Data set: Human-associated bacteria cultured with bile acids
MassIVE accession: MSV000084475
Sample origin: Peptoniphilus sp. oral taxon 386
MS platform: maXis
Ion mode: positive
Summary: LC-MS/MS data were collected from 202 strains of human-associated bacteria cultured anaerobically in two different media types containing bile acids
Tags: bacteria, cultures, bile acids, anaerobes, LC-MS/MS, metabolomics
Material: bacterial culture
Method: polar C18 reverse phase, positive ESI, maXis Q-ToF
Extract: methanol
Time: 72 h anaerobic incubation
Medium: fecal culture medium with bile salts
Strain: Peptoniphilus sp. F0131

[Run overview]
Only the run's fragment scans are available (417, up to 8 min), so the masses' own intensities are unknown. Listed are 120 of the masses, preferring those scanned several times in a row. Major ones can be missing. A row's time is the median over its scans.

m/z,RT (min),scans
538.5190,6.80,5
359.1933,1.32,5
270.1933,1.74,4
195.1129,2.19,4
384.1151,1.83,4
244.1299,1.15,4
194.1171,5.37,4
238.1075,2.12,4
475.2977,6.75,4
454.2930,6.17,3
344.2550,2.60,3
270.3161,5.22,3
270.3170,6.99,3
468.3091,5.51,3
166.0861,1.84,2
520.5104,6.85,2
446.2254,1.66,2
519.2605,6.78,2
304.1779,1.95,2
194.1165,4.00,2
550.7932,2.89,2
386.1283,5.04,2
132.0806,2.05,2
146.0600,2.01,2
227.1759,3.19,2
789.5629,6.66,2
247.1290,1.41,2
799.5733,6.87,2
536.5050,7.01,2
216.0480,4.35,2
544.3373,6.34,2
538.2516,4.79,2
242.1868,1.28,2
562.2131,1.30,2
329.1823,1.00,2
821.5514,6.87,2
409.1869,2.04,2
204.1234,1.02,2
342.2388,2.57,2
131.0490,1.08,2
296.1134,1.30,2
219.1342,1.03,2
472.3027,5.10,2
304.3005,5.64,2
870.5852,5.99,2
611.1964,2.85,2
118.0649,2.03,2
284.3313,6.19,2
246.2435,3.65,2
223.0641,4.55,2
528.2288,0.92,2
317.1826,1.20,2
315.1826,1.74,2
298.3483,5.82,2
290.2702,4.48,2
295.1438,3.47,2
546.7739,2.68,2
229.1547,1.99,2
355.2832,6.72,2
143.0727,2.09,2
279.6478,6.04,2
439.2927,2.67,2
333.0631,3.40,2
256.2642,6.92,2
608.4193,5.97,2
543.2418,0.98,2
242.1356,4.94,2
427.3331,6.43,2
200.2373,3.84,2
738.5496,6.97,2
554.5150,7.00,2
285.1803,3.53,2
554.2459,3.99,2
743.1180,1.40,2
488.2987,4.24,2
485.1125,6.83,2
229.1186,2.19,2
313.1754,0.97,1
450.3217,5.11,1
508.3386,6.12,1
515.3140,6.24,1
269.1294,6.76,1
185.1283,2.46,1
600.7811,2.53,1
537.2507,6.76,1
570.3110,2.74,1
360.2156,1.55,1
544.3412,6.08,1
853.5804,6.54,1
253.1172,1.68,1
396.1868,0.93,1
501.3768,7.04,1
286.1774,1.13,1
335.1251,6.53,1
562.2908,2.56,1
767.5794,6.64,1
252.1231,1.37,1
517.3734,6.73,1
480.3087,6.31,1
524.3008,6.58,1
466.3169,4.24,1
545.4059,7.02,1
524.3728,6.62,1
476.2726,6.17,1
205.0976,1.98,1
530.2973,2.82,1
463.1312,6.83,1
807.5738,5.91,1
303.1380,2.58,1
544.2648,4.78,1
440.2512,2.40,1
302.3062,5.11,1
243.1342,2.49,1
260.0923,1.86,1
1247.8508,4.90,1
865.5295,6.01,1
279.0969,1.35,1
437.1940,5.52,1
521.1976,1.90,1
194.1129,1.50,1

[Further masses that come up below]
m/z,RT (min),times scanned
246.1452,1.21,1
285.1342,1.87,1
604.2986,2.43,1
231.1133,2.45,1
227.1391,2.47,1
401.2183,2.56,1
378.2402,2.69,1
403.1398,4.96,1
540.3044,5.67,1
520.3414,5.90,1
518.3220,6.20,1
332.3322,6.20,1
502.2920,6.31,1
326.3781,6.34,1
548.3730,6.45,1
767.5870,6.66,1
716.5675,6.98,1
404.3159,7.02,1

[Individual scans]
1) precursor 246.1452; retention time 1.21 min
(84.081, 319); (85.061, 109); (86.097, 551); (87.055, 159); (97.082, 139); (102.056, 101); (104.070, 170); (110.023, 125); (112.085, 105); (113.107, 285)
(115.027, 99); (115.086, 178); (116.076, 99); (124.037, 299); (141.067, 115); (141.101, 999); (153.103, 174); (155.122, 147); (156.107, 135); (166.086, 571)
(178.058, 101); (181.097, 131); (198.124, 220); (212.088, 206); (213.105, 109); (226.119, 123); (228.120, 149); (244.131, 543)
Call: Tentatively Asn-Leu, CC(C)CC(NC(=O)C(N)CC(N)=O)C(=O)O or a related isomer (C10H19N3O4, [M+H]+). Confidence 0.50. Class: Carboxylic acids and derivatives.
Peaks: 84.081 = C5H10N+; 87.055 = C3H7N2O+; 104.070 = C4H10NO2+; 110.023 = C5H4NO2+; 113.107 = C6H13N2+; 115.086 = C5H11N2O+; 141.101 = C7H13N2O+; 153.103 = C8H13N2O+; 166.086 = C9H12NO2+; 181.097 = C9H13N2O2+; 198.124 = C9H16N3O2+
Ranked candidates for C10H19N3O4 [M+H]+: 0.41 Asn-Leu, CC(C)CC(NC(=O)C(N)CC(N)=O)C(=O)O; 0.03 Asparaginyl-Isoleucine, CCC(C)C(NC(=O)C(N)CC(N)=O)C(=O)O; 0.56 none of these

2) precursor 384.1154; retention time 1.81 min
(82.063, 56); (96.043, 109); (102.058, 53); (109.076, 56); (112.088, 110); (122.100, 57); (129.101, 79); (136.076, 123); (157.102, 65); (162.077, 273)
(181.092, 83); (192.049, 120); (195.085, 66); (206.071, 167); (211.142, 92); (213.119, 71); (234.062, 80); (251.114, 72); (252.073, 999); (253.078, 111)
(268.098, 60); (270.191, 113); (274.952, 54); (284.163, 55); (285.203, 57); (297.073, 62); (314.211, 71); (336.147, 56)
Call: Likely S-N6-succinyladenosine, O=C(O)CC(Nc1ncnc2c1ncn2C1OC(CO)C(O)C1O)C(=O)O or a close isomer (C14H17N5O8, [M+H]+). Confidence 0.76. Class: Purine nucleosides.
Peaks: 109.076 = C6H9N2+; 162.077 = C7H8N5+; 181.092 = C4H13N4O4+; 192.049 = C6H10NO6+; 206.071 = C13H8N3+; 234.062 = C9H8N5O3+; 251.114 = C11H15N4O3+; 252.073 = C9H10N5O4+; 297.073 = C12H13N2O7+
Ranked candidates for C14H17N5O8 [M+H]+: 0.47 S-N6-succinyladenosine, O=C(O)CC(Nc1ncnc2c1ncn2C1OC(CO)C(O)C1O)C(=O)O; 0.53 none of these

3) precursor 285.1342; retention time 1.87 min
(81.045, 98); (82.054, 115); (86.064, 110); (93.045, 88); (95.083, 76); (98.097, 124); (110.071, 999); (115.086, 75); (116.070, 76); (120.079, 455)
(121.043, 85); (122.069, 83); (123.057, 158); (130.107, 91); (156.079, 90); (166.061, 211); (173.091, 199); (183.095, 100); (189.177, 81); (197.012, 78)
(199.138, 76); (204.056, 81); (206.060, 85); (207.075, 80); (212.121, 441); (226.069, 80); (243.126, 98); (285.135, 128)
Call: Tentatively CYCLO(-HIS-PHE), O=C1NC(Cc2cnc[nH]2)C(=O)NC1Cc1ccccc1 or a related isomer (C15H16N4O2, [M+H]+).

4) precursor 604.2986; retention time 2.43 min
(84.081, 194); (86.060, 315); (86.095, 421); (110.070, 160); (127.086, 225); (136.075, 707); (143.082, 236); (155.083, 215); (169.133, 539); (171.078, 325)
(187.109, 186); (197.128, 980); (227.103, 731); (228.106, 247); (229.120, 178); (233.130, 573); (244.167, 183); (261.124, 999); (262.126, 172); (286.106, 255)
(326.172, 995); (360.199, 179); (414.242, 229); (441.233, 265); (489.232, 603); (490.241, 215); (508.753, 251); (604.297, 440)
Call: Likely beta-casochemotide-1, CC(C)C(NC(=O)C1CCCN1C(=O)C(N)Cc1ccc(O)cc1)C(=O)NC(CCC(=O)O)C(=O)N1CCCC1C(=O)O or a close isomer (C29H41N5O9, [M+H]+). Confidence 0.72. Class: Polypeptides.
Peaks: 84.081 = C5H10N+; 86.060 = C4H8NO+; 110.070 = C5H8N3+; 127.086 = C6H11N2O+; 136.075 = C8H10NO+; 143.082 = C6H11N2O2+; 169.133 = C9H17N2O+; 171.078 = C10H9N3+•; 187.109 = C11H13N3+•; 197.128 = C10H17N2O2+; 227.103 = C10H15N2O4+; 229.120 = C13H15N3O+•; 261.124 = C14H17N2O3+; 441.233 = C20H33N4O7+; 489.232 = C24H33N4O7+; 490.241 = C26H36NO8+; 604.297 = precursor

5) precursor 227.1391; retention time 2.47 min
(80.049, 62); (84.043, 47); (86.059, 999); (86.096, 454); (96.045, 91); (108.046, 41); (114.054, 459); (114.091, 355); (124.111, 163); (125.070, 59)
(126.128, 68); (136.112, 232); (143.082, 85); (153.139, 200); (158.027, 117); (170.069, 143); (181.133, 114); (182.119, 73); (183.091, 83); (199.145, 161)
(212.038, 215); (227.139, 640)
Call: Tentative: cyclo(L-Leu-L-4-Hyp) (C11H18N2O3, [M+H]+), CC(C)CC1NC(=O)C2CC(O)CN2C1=O, or a close isomer. Class: Organic acids and derivatives / Carboxylic acids and derivatives.
Peaks: 80.049 = C5H6N+; 86.059 = C4H8NO+; 86.096 = C5H12N+; 114.054 = C5H8NO2+; 114.091 = C6H12NO+; 136.112 = C9H14N+; 143.082 = C6H11N2O2+; 153.139 = C9H17N2+; 170.069 = C7H10N2O3+•; 181.133 = C10H17N2O+; 227.139 = precursor

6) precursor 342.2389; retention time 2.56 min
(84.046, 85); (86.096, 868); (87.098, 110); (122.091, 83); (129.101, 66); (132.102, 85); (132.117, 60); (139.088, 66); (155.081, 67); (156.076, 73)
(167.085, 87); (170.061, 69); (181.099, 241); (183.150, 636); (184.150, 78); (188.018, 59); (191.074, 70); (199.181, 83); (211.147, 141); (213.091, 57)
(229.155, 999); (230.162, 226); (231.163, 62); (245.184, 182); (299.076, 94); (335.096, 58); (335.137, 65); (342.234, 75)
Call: Tentatively diprotin A, CCC(C)C(N)C(=O)N1CCCC1C(=O)NC(C(=O)O)C(C)CC or a related isomer (C17H31N3O4, [M+H]+). Confidence 0.60. Class: Carboxylic acids and derivatives.
Peaks: 86.096 = C5H12N+; 129.101 = C6H13N2O+; 132.102 = C6H14NO2+; 155.081 = C7H11N2O2+; 156.076 = C6H10N3O2+; 167.085 = C13H11+; 183.150 = C10H19N2O+; 199.181 = C11H23N2O+; 211.147 = C16H19+; 229.155 = C11H21N2O3+; 342.234 = precursor
Ranked candidates for C17H31N3O4 [M+H]+: 0.37 diprotin A, CCC(C)C(N)C(=O)N1CCCC1C(=O)NC(C(=O)O)C(C)CC; 0.07 Leu-Pro-Ile, CCC(C)C(NC(=O)C1CCCN1C(=O)C(N)CC(C)C)C(=O)O; 0.06 Ile-Pro-Leu, CCC(C)C(N)C(=O)N1CCCC1C(=O)NC(CC(C)C)C(=O)O; 0.50 none of these

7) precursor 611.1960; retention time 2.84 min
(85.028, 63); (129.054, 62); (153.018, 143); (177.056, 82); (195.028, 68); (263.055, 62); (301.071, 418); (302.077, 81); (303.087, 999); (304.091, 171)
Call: Formula C28H34O15, ion [M+H]+. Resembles Hesperidin (COc1ccc(C2CC(=O)c3c(O)cc(OC4OC(COC5OC(C)C(O)C(O)C5O)C(O)C(O)C4O)cc3O2)cc1O) but not peak for peak; possibly an isomer. Could also be Neohesperidin (COc1ccc(C2CC(=O)c3c(O)cc(OC4OC(CO)C(O)C(O)C4OC4OC(C)C(O)C(O)C4O)cc3O2)cc1O).
Peaks: 85.028 = C4H5O2+; 129.054 = C6H9O3+; 153.018 = C7H5O4+; 195.028 = C9H7O5+; 263.055 = C13H11O6+; 301.071 = C16H13O6+; 303.087 = C16H15O6+

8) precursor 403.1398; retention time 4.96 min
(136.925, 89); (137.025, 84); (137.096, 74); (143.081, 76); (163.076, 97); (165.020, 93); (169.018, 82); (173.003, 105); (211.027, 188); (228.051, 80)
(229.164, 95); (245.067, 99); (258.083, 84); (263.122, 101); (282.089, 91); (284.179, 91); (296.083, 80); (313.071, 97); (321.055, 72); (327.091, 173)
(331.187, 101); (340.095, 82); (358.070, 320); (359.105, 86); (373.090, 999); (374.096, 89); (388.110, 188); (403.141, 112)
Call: Tentatively Nobiletin, COc1ccc(-c2cc(=O)c3c(OC)c(OC)c(OC)c(OC)c3o2)cc1OC or a related isomer (C21H22O8, [M+H]+).

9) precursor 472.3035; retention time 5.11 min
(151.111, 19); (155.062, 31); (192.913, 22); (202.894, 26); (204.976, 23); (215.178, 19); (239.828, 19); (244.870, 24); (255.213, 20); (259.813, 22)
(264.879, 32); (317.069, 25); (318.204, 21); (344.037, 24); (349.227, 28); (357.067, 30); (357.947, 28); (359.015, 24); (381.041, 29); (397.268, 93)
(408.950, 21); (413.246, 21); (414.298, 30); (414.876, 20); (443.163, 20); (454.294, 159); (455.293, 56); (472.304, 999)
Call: Tentatively glycodeoxycholic acid, CC(CCC(=O)NCC(=O)O)C1CCC2C3CCC4CC(O)CCC4(C)C3CC(O)C12C or a related isomer (C26H43NO5, [M+Na]+).

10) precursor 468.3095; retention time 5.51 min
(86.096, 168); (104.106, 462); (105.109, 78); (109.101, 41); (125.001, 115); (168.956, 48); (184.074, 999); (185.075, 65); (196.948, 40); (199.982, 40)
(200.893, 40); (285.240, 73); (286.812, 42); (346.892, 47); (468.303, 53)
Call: [M+H]+ of LPC 14:0, C22H46NO7P (rule-based lipid annotation).
Peaks: 86.096 = C5H12N+; 104.106 = C5H14NO+; 109.101 = C8H13+; 468.303 = precursor

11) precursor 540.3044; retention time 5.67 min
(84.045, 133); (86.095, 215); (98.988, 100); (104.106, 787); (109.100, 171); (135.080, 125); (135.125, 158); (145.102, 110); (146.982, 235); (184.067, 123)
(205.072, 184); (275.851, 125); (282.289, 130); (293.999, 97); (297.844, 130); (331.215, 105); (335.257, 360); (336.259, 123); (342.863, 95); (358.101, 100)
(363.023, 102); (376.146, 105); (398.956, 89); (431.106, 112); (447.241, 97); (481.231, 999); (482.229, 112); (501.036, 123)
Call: A weak lead: LPC 18:3, C26H48NO7P, [M+Na]+. Confidence 0.59.
Peaks: 84.045 = C4H6NO+; 104.106 = C5H14NO+; 135.080 = C9H11O+; 146.982 = C2H5NaO4P+; 205.072 = C11H11NO3+•; 335.257 = C21H35O3+; 358.101 = C13H22NNaO7P+; 481.231 = C23H39NaO7P+; 482.229 = C22H38NNaO7P+

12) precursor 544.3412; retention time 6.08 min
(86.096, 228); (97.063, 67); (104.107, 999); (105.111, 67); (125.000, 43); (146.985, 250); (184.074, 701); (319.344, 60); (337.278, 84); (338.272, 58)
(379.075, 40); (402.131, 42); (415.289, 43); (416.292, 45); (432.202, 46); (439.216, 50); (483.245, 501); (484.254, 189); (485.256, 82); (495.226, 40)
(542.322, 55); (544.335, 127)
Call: A weak lead: LPC 20:4, C28H50NO7P, [M+H]+. Confidence 0.61.
Peaks: 86.096 = C5H12N+; 104.107 = C5H14NO+; 125.000 = C2H6O4P+; 184.074 = C5H15NO4P+; 416.292 = C22H43NO4P+; 544.335 = precursor

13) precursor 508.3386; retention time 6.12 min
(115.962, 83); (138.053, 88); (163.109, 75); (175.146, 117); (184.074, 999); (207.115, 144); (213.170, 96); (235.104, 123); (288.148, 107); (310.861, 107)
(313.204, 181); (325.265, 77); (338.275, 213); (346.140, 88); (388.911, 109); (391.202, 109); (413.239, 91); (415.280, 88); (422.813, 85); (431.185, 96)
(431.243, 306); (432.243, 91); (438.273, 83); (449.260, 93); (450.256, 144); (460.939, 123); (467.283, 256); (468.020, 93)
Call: A weak lead: LPC 17:1, C25H50NO7P, [M+H]+.

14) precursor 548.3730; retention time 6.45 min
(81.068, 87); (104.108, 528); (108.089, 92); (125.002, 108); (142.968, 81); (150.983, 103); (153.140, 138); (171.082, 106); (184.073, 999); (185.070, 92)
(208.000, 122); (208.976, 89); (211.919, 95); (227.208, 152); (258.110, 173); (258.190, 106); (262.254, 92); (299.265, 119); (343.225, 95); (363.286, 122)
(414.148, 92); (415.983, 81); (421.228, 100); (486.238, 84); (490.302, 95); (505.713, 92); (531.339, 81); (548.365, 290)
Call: [M+H]+ of LPC 20:2, C28H54NO7P (rule-based lipid annotation).
Peaks: 104.108 = C5H14NO+; 184.073 = C5H15NO4P+; 208.000 = C5H7NO6P+; 258.110 = C8H21NO6P+; 262.254 = C18H32N+; 343.225 = C15H36O6P+; 548.365 = precursor

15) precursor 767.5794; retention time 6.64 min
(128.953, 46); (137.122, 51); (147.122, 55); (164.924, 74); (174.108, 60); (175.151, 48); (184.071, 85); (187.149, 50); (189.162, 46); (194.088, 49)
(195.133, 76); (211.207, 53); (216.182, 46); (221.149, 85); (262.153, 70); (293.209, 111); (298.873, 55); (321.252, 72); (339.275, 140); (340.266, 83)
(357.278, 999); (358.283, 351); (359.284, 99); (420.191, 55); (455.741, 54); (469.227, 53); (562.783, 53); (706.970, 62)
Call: Tentatively CC(CCC(=O)OC1CCC2(C)C(CCC3C2CC(O)C2(C)C(C(C)CCC(=O)O)CCC32)C1)C1CCC2C3CCC4CC(O)CCC4(C)C3CC(O)C12C or a related isomer (C48H78O7, [M+H]+). Confidence 0.50. Class: Steroids and steroid derivatives.
Peaks: 293.209 = C18H29O3+; 357.278 = C24H37O2+

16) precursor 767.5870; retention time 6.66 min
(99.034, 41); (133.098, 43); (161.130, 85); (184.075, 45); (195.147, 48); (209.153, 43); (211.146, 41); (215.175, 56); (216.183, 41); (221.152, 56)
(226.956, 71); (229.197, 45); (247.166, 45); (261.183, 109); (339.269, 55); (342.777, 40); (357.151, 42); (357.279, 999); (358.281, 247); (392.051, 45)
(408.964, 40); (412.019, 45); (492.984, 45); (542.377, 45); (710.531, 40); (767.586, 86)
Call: Tentatively CC(CCC(=O)OC1CCC2(C)C(C1)CC(O)C1C2CCC2(C)C(C(C)CCC(=O)O)CCC12)C1CCC2C3CC(O)C4CC(O)CCC4(C)C3CCC12C or a related isomer (C48H78O7, [M+H]+). Confidence 0.60. Class: Steroids and steroid derivatives. A better scan would help confirm this.
Peaks: 209.153 = C13H21O2+; 221.152 = C14H21O2+; 261.183 = C17H25O2+; 339.269 = C24H35O+; 357.279 = C24H37O2+; 767.586 = precursor

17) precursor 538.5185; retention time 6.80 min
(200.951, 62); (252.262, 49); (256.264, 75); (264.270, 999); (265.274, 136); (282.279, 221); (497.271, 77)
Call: The fragments point to ceramide: Cer 18:1;O2/16:0, C34H67NO3, [M+H]+. Double-bond positions are not determined.
Peaks: 256.264 = C16H34NO+; 282.279 = C18H36NO+

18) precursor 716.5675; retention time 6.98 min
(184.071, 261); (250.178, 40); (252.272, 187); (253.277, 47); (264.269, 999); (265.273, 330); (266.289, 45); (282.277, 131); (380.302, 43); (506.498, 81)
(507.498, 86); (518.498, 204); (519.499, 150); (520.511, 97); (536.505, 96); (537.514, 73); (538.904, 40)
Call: A weak lead: HexCer 34:1;O3, C40H77NO9, [M+H]+. A better scan would help confirm this. Confidence 0.69.
Peaks: 264.269 = C18H34N+; 282.277 = C18H36NO+; 536.505 = C34H66NO3+

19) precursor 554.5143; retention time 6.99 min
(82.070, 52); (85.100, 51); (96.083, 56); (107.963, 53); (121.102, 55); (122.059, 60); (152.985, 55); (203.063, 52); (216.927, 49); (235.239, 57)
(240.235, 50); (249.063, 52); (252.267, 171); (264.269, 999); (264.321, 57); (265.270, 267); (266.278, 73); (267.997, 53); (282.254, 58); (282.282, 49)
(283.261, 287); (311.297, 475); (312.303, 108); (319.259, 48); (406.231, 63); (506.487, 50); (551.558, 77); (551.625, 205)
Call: Likely the lipid Cer 34:1;O3 (C34H67NO4, [M+H]+). Confidence 0.76.
Peaks: 252.267 = C17H34N+; 264.269 = C18H34N+; 283.261 = C18H35O2+

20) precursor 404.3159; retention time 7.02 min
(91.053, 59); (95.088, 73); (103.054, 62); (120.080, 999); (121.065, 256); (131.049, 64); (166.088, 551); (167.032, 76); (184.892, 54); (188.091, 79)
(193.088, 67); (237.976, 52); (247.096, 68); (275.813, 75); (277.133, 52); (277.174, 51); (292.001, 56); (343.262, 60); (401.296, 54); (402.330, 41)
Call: Tentatively Phe-C16:0, CCCCCCCCCCCCCCCC(=O)NC(Cc1ccccc1)C(=O)O or a related isomer (C25H41NO3, [M+H]+). A better scan would help confirm this. Confidence 0.69.
Peaks: 103.054 = C8H7+; 120.080 = C8H10N+; 121.065 = C8H9O+; 131.049 = C9H7O+; 343.262 = C23H35O2+
Ranked candidates for C25H41NO3 [M+H]+: 0.40 Phe-C16:0, CCCCCCCCCCCCCCCC(=O)NC(Cc1ccccc1)C(=O)O; 0.60 none of these

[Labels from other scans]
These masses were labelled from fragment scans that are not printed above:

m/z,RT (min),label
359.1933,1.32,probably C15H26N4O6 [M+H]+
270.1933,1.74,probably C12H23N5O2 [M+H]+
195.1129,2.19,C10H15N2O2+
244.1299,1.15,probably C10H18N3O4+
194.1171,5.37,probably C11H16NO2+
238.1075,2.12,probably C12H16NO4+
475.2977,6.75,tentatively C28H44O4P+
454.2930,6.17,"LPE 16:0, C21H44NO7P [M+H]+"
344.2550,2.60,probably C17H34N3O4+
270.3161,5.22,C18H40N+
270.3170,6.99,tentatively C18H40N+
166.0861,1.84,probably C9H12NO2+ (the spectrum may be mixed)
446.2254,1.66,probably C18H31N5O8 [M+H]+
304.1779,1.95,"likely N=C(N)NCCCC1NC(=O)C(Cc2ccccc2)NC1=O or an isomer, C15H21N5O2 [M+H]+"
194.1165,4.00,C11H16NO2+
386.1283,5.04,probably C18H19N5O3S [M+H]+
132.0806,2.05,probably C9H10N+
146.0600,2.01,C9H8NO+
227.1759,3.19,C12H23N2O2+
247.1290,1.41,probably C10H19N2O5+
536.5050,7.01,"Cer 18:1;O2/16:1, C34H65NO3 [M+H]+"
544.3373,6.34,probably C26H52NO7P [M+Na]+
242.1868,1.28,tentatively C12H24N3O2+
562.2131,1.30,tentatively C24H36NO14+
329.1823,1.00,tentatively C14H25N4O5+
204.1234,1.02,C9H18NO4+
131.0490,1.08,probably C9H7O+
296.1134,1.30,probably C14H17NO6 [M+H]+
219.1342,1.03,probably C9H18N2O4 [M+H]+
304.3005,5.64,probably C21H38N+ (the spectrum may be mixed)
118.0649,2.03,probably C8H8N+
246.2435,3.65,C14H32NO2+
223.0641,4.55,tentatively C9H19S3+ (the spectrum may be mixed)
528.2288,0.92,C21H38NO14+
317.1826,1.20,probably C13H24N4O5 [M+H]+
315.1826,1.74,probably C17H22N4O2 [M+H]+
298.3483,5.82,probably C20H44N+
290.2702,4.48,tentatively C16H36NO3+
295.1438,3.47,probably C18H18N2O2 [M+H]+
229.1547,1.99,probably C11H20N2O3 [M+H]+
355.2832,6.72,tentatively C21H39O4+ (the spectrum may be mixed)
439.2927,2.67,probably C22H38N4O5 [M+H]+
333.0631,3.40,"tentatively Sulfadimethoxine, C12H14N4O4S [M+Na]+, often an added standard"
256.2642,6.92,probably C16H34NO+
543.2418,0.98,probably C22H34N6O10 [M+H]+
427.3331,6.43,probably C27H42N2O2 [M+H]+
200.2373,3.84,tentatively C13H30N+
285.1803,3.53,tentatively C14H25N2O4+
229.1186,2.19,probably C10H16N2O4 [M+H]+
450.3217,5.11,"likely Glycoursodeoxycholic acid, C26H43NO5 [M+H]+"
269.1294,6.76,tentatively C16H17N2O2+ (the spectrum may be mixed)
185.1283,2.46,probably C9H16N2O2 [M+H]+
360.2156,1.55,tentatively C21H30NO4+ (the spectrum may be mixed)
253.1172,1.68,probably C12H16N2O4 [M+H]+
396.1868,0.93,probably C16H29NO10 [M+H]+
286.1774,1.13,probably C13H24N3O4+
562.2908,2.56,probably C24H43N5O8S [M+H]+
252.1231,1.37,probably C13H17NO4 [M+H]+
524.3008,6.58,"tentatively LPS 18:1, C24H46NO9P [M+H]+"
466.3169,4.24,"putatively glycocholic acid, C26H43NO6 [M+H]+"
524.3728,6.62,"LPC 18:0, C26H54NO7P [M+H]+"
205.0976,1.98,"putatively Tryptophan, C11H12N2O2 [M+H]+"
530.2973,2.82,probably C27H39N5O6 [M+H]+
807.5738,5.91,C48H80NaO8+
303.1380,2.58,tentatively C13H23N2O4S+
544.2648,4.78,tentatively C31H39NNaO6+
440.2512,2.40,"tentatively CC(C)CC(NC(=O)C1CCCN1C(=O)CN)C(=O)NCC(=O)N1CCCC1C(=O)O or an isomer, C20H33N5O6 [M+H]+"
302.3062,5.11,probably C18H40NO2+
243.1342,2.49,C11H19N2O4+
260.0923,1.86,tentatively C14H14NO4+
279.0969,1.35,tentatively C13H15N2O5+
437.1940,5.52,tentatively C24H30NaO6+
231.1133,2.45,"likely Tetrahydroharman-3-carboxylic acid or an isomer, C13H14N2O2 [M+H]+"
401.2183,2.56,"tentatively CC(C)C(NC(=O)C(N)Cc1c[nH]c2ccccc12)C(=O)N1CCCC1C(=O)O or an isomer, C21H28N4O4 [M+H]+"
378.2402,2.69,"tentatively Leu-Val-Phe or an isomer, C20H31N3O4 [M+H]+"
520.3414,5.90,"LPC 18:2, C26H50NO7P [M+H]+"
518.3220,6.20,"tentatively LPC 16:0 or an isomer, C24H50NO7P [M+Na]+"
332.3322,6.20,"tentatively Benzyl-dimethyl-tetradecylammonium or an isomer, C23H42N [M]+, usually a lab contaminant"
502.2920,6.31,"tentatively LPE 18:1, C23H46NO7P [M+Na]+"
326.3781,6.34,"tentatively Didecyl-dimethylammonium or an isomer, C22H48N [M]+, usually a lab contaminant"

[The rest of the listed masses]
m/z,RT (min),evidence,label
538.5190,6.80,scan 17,"Cer 18:1;O2/16:0, C34H67NO3 [M+H]+"
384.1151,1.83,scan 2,"likely S-N6-succinyladenosine or an isomer, C14H17N5O8 [M+H]+"
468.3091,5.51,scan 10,"LPC 14:0, C22H46NO7P [M+H]+"
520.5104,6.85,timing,probably [M+H-H2O]+ of the molecule that gives 538.5190 (Cer 18:1;O2/16:0)
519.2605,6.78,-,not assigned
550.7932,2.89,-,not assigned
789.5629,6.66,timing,probably [M+Na]+ of the molecule that gives 767.5794 (C48H78O7)
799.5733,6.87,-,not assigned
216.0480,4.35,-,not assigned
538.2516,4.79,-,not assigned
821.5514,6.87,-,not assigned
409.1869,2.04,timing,probably [2M+H]+ of the molecule that gives 205.0976 (putatively Tryptophan)
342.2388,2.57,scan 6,"tentatively diprotin A or an isomer, C17H31N3O4 [M+H]+"
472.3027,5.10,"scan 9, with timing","tentatively glycodeoxycholic acid or an isomer, C26H43NO5 [M+Na]+, though it may just be [M+Na]+ of the molecule that gives 450.3217 (likely Glycoursodeoxycholic acid)"
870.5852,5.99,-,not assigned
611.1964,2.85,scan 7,"tentatively Hesperidin or an isomer, C28H34O15 [M+H]+"
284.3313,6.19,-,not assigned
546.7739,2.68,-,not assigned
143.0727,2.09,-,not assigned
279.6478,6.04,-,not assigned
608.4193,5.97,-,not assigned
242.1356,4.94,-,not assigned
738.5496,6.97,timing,probably [M+Na]+ of the molecule that gives 716.5675 (tentatively HexCer 34:1;O3)
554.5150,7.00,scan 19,"likely Cer 34:1;O3, C34H67NO4 [M+H]+"
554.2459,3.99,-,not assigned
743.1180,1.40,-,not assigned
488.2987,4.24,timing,probably [M+Na]+ of the molecule that gives 466.3169 (putatively glycocholic acid)
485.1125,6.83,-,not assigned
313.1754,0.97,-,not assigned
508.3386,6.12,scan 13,"tentatively LPC 17:1, C25H50NO7P [M+H]+, often an added standard"
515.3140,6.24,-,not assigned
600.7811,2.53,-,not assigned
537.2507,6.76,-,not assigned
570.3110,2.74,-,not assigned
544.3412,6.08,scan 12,"tentatively LPC 20:4, C28H50NO7P [M+H]+"
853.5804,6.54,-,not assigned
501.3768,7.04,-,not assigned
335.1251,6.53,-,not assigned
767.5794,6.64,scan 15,"tentatively CC(CCC(=O)OC1CCC2(C)C(CCC3C2CC(O)C2(C)C(C(C)CCC(=O)O)CCC32)C1)C1CCC2C3CCC4CC(O)CCC4(C)C3CC(O)C12C or an isomer, C48H78O7 [M+H]+"
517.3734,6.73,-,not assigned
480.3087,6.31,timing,probably [M+H]+ of the molecule that gives 502.2920 (tentatively LPE 18:1)
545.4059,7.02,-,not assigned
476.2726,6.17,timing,probably [M+Na]+ of the molecule that gives 454.2930 (LPE 16:0)
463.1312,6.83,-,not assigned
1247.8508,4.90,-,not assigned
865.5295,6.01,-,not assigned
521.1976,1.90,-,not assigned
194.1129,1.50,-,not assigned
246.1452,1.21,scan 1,"tentatively Asn-Leu or an isomer, C10H19N3O4 [M+H]+"
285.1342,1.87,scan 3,"tentatively CYCLO(-HIS-PHE) or an isomer, C15H16N4O2 [M+H]+"
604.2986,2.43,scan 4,"likely beta-casochemotide-1 or an isomer, C29H41N5O9 [M+H]+"
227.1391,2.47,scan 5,"tentatively cyclo(L-Leu-L-4-Hyp) or an isomer, C11H18N2O3 [M+H]+"
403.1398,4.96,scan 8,"tentatively Nobiletin or an isomer, C21H22O8 [M+H]+"
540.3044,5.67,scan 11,"tentatively LPC 18:3, C26H48NO7P [M+Na]+"
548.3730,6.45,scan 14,"LPC 20:2, C28H54NO7P [M+H]+"
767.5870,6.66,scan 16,"tentatively CC(CCC(=O)OC1CCC2(C)C(C1)CC(O)C1C2CCC2(C)C(C(C)CCC(=O)O)CCC12)C1CCC2C3CC(O)C4CC(O)CCC4(C)C3CCC12C or an isomer, C48H78O7 [M+H]+"
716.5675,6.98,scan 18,"tentatively HexCer 34:1;O3, C40H77NO9 [M+H]+"
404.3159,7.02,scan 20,"tentatively Phe-C16:0 or an isomer, C25H41NO3 [M+H]+"

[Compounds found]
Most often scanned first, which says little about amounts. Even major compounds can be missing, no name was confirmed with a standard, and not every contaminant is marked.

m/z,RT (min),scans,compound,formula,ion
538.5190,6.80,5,Cer 18:1;O2/16:0,C34H67NO3,[M+H]+
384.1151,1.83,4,likely S-N6-succinyladenosine or an isomer,C14H17N5O8,[M+H]+
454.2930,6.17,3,LPE 16:0,C21H44NO7P,[M+H]+
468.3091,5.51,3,LPC 14:0,C22H46NO7P,[M+H]+
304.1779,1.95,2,likely N=C(N)NCCCC1NC(=O)C(Cc2ccccc2)NC1=O or an isomer,C15H21N5O2,[M+H]+
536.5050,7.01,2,Cer 18:1;O2/16:1,C34H65NO3,[M+H]+
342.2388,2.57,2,tentatively diprotin A or an isomer,C17H31N3O4,[M+H]+
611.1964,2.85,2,tentatively Hesperidin or an isomer,C28H34O15,[M+H]+
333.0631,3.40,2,"tentatively Sulfadimethoxine, often an added standard",C12H14N4O4S,[M+Na]+
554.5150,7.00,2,likely Cer 34:1;O3,C34H67NO4,[M+H]+
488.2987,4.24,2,putatively glycocholic acid,C26H43NO6,probably [M+Na]+
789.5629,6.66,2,tentatively CC(CCC(=O)OC1CCC2(C)C(CCC3C2CC(O)C2(C)C(C(C)CCC(=O)O)CCC32)C1)C1CCC2C3CCC4CC(O)CCC4(C)C3CC(O)C12C or an isomer,C48H78O7,probably [M+Na]+
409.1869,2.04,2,putatively Tryptophan,C11H12N2O2,probably [2M+H]+
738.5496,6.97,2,tentatively HexCer 34:1;O3,C40H77NO9,probably [M+Na]+
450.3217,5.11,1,likely Glycoursodeoxycholic acid,C26H43NO5,[M+H]+
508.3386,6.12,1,"tentatively LPC 17:1, often an added standard",C25H50NO7P,[M+H]+
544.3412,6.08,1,tentatively LPC 20:4,C28H50NO7P,[M+H]+
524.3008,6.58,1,tentatively LPS 18:1,C24H46NO9P,[M+H]+
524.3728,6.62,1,LPC 18:0,C26H54NO7P,[M+H]+
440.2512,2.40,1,tentatively CC(C)CC(NC(=O)C1CCCN1C(=O)CN)C(=O)NCC(=O)N1CCCC1C(=O)O or an isomer,C20H33N5O6,[M+H]+
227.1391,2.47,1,tentatively cyclo(L-Leu-L-4-Hyp) or an isomer,C11H18N2O3,[M+H]+
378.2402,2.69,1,tentatively Leu-Val-Phe or an isomer,C20H31N3O4,[M+H]+
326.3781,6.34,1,"tentatively Didecyl-dimethylammonium or an isomer, usually a lab contaminant",C22H48N,[M]+
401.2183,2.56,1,tentatively CC(C)C(NC(=O)C(N)Cc1c[nH]c2ccccc12)C(=O)N1CCCC1C(=O)O or an isomer,C21H28N4O4,[M+H]+
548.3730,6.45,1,LPC 20:2,C28H54NO7P,[M+H]+
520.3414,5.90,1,LPC 18:2,C26H50NO7P,[M+H]+
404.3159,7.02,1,tentatively Phe-C16:0 or an isomer,C25H41NO3,[M+H]+
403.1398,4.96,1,tentatively Nobiletin or an isomer,C21H22O8,[M+H]+
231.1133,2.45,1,likely Tetrahydroharman-3-carboxylic acid or an isomer,C13H14N2O2,[M+H]+
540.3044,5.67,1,tentatively LPC 18:3,C26H48NO7P,[M+Na]+
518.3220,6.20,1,tentatively LPC 16:0 or an isomer,C24H50NO7P,[M+Na]+
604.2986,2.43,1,likely beta-casochemotide-1 or an isomer,C29H41N5O9,[M+H]+
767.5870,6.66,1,tentatively CC(CCC(=O)OC1CCC2(C)C(C1)CC(O)C1C2CCC2(C)C(C(C)CCC(=O)O)CCC12)C1CCC2C3CC(O)C4CC(O)CCC4(C)C3CCC12C or an isomer,C48H78O7,[M+H]+
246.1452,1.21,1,tentatively Asn-Leu or an isomer,C10H19N3O4,[M+H]+
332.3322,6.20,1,"tentatively Benzyl-dimethyl-tetradecylammonium or an isomer, usually a lab contaminant",C23H42N,[M]+
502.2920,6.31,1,tentatively LPE 18:1,C23H46NO7P,[M+Na]+
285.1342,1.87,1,tentatively CYCLO(-HIS-PHE) or an isomer,C15H16N4O2,[M+H]+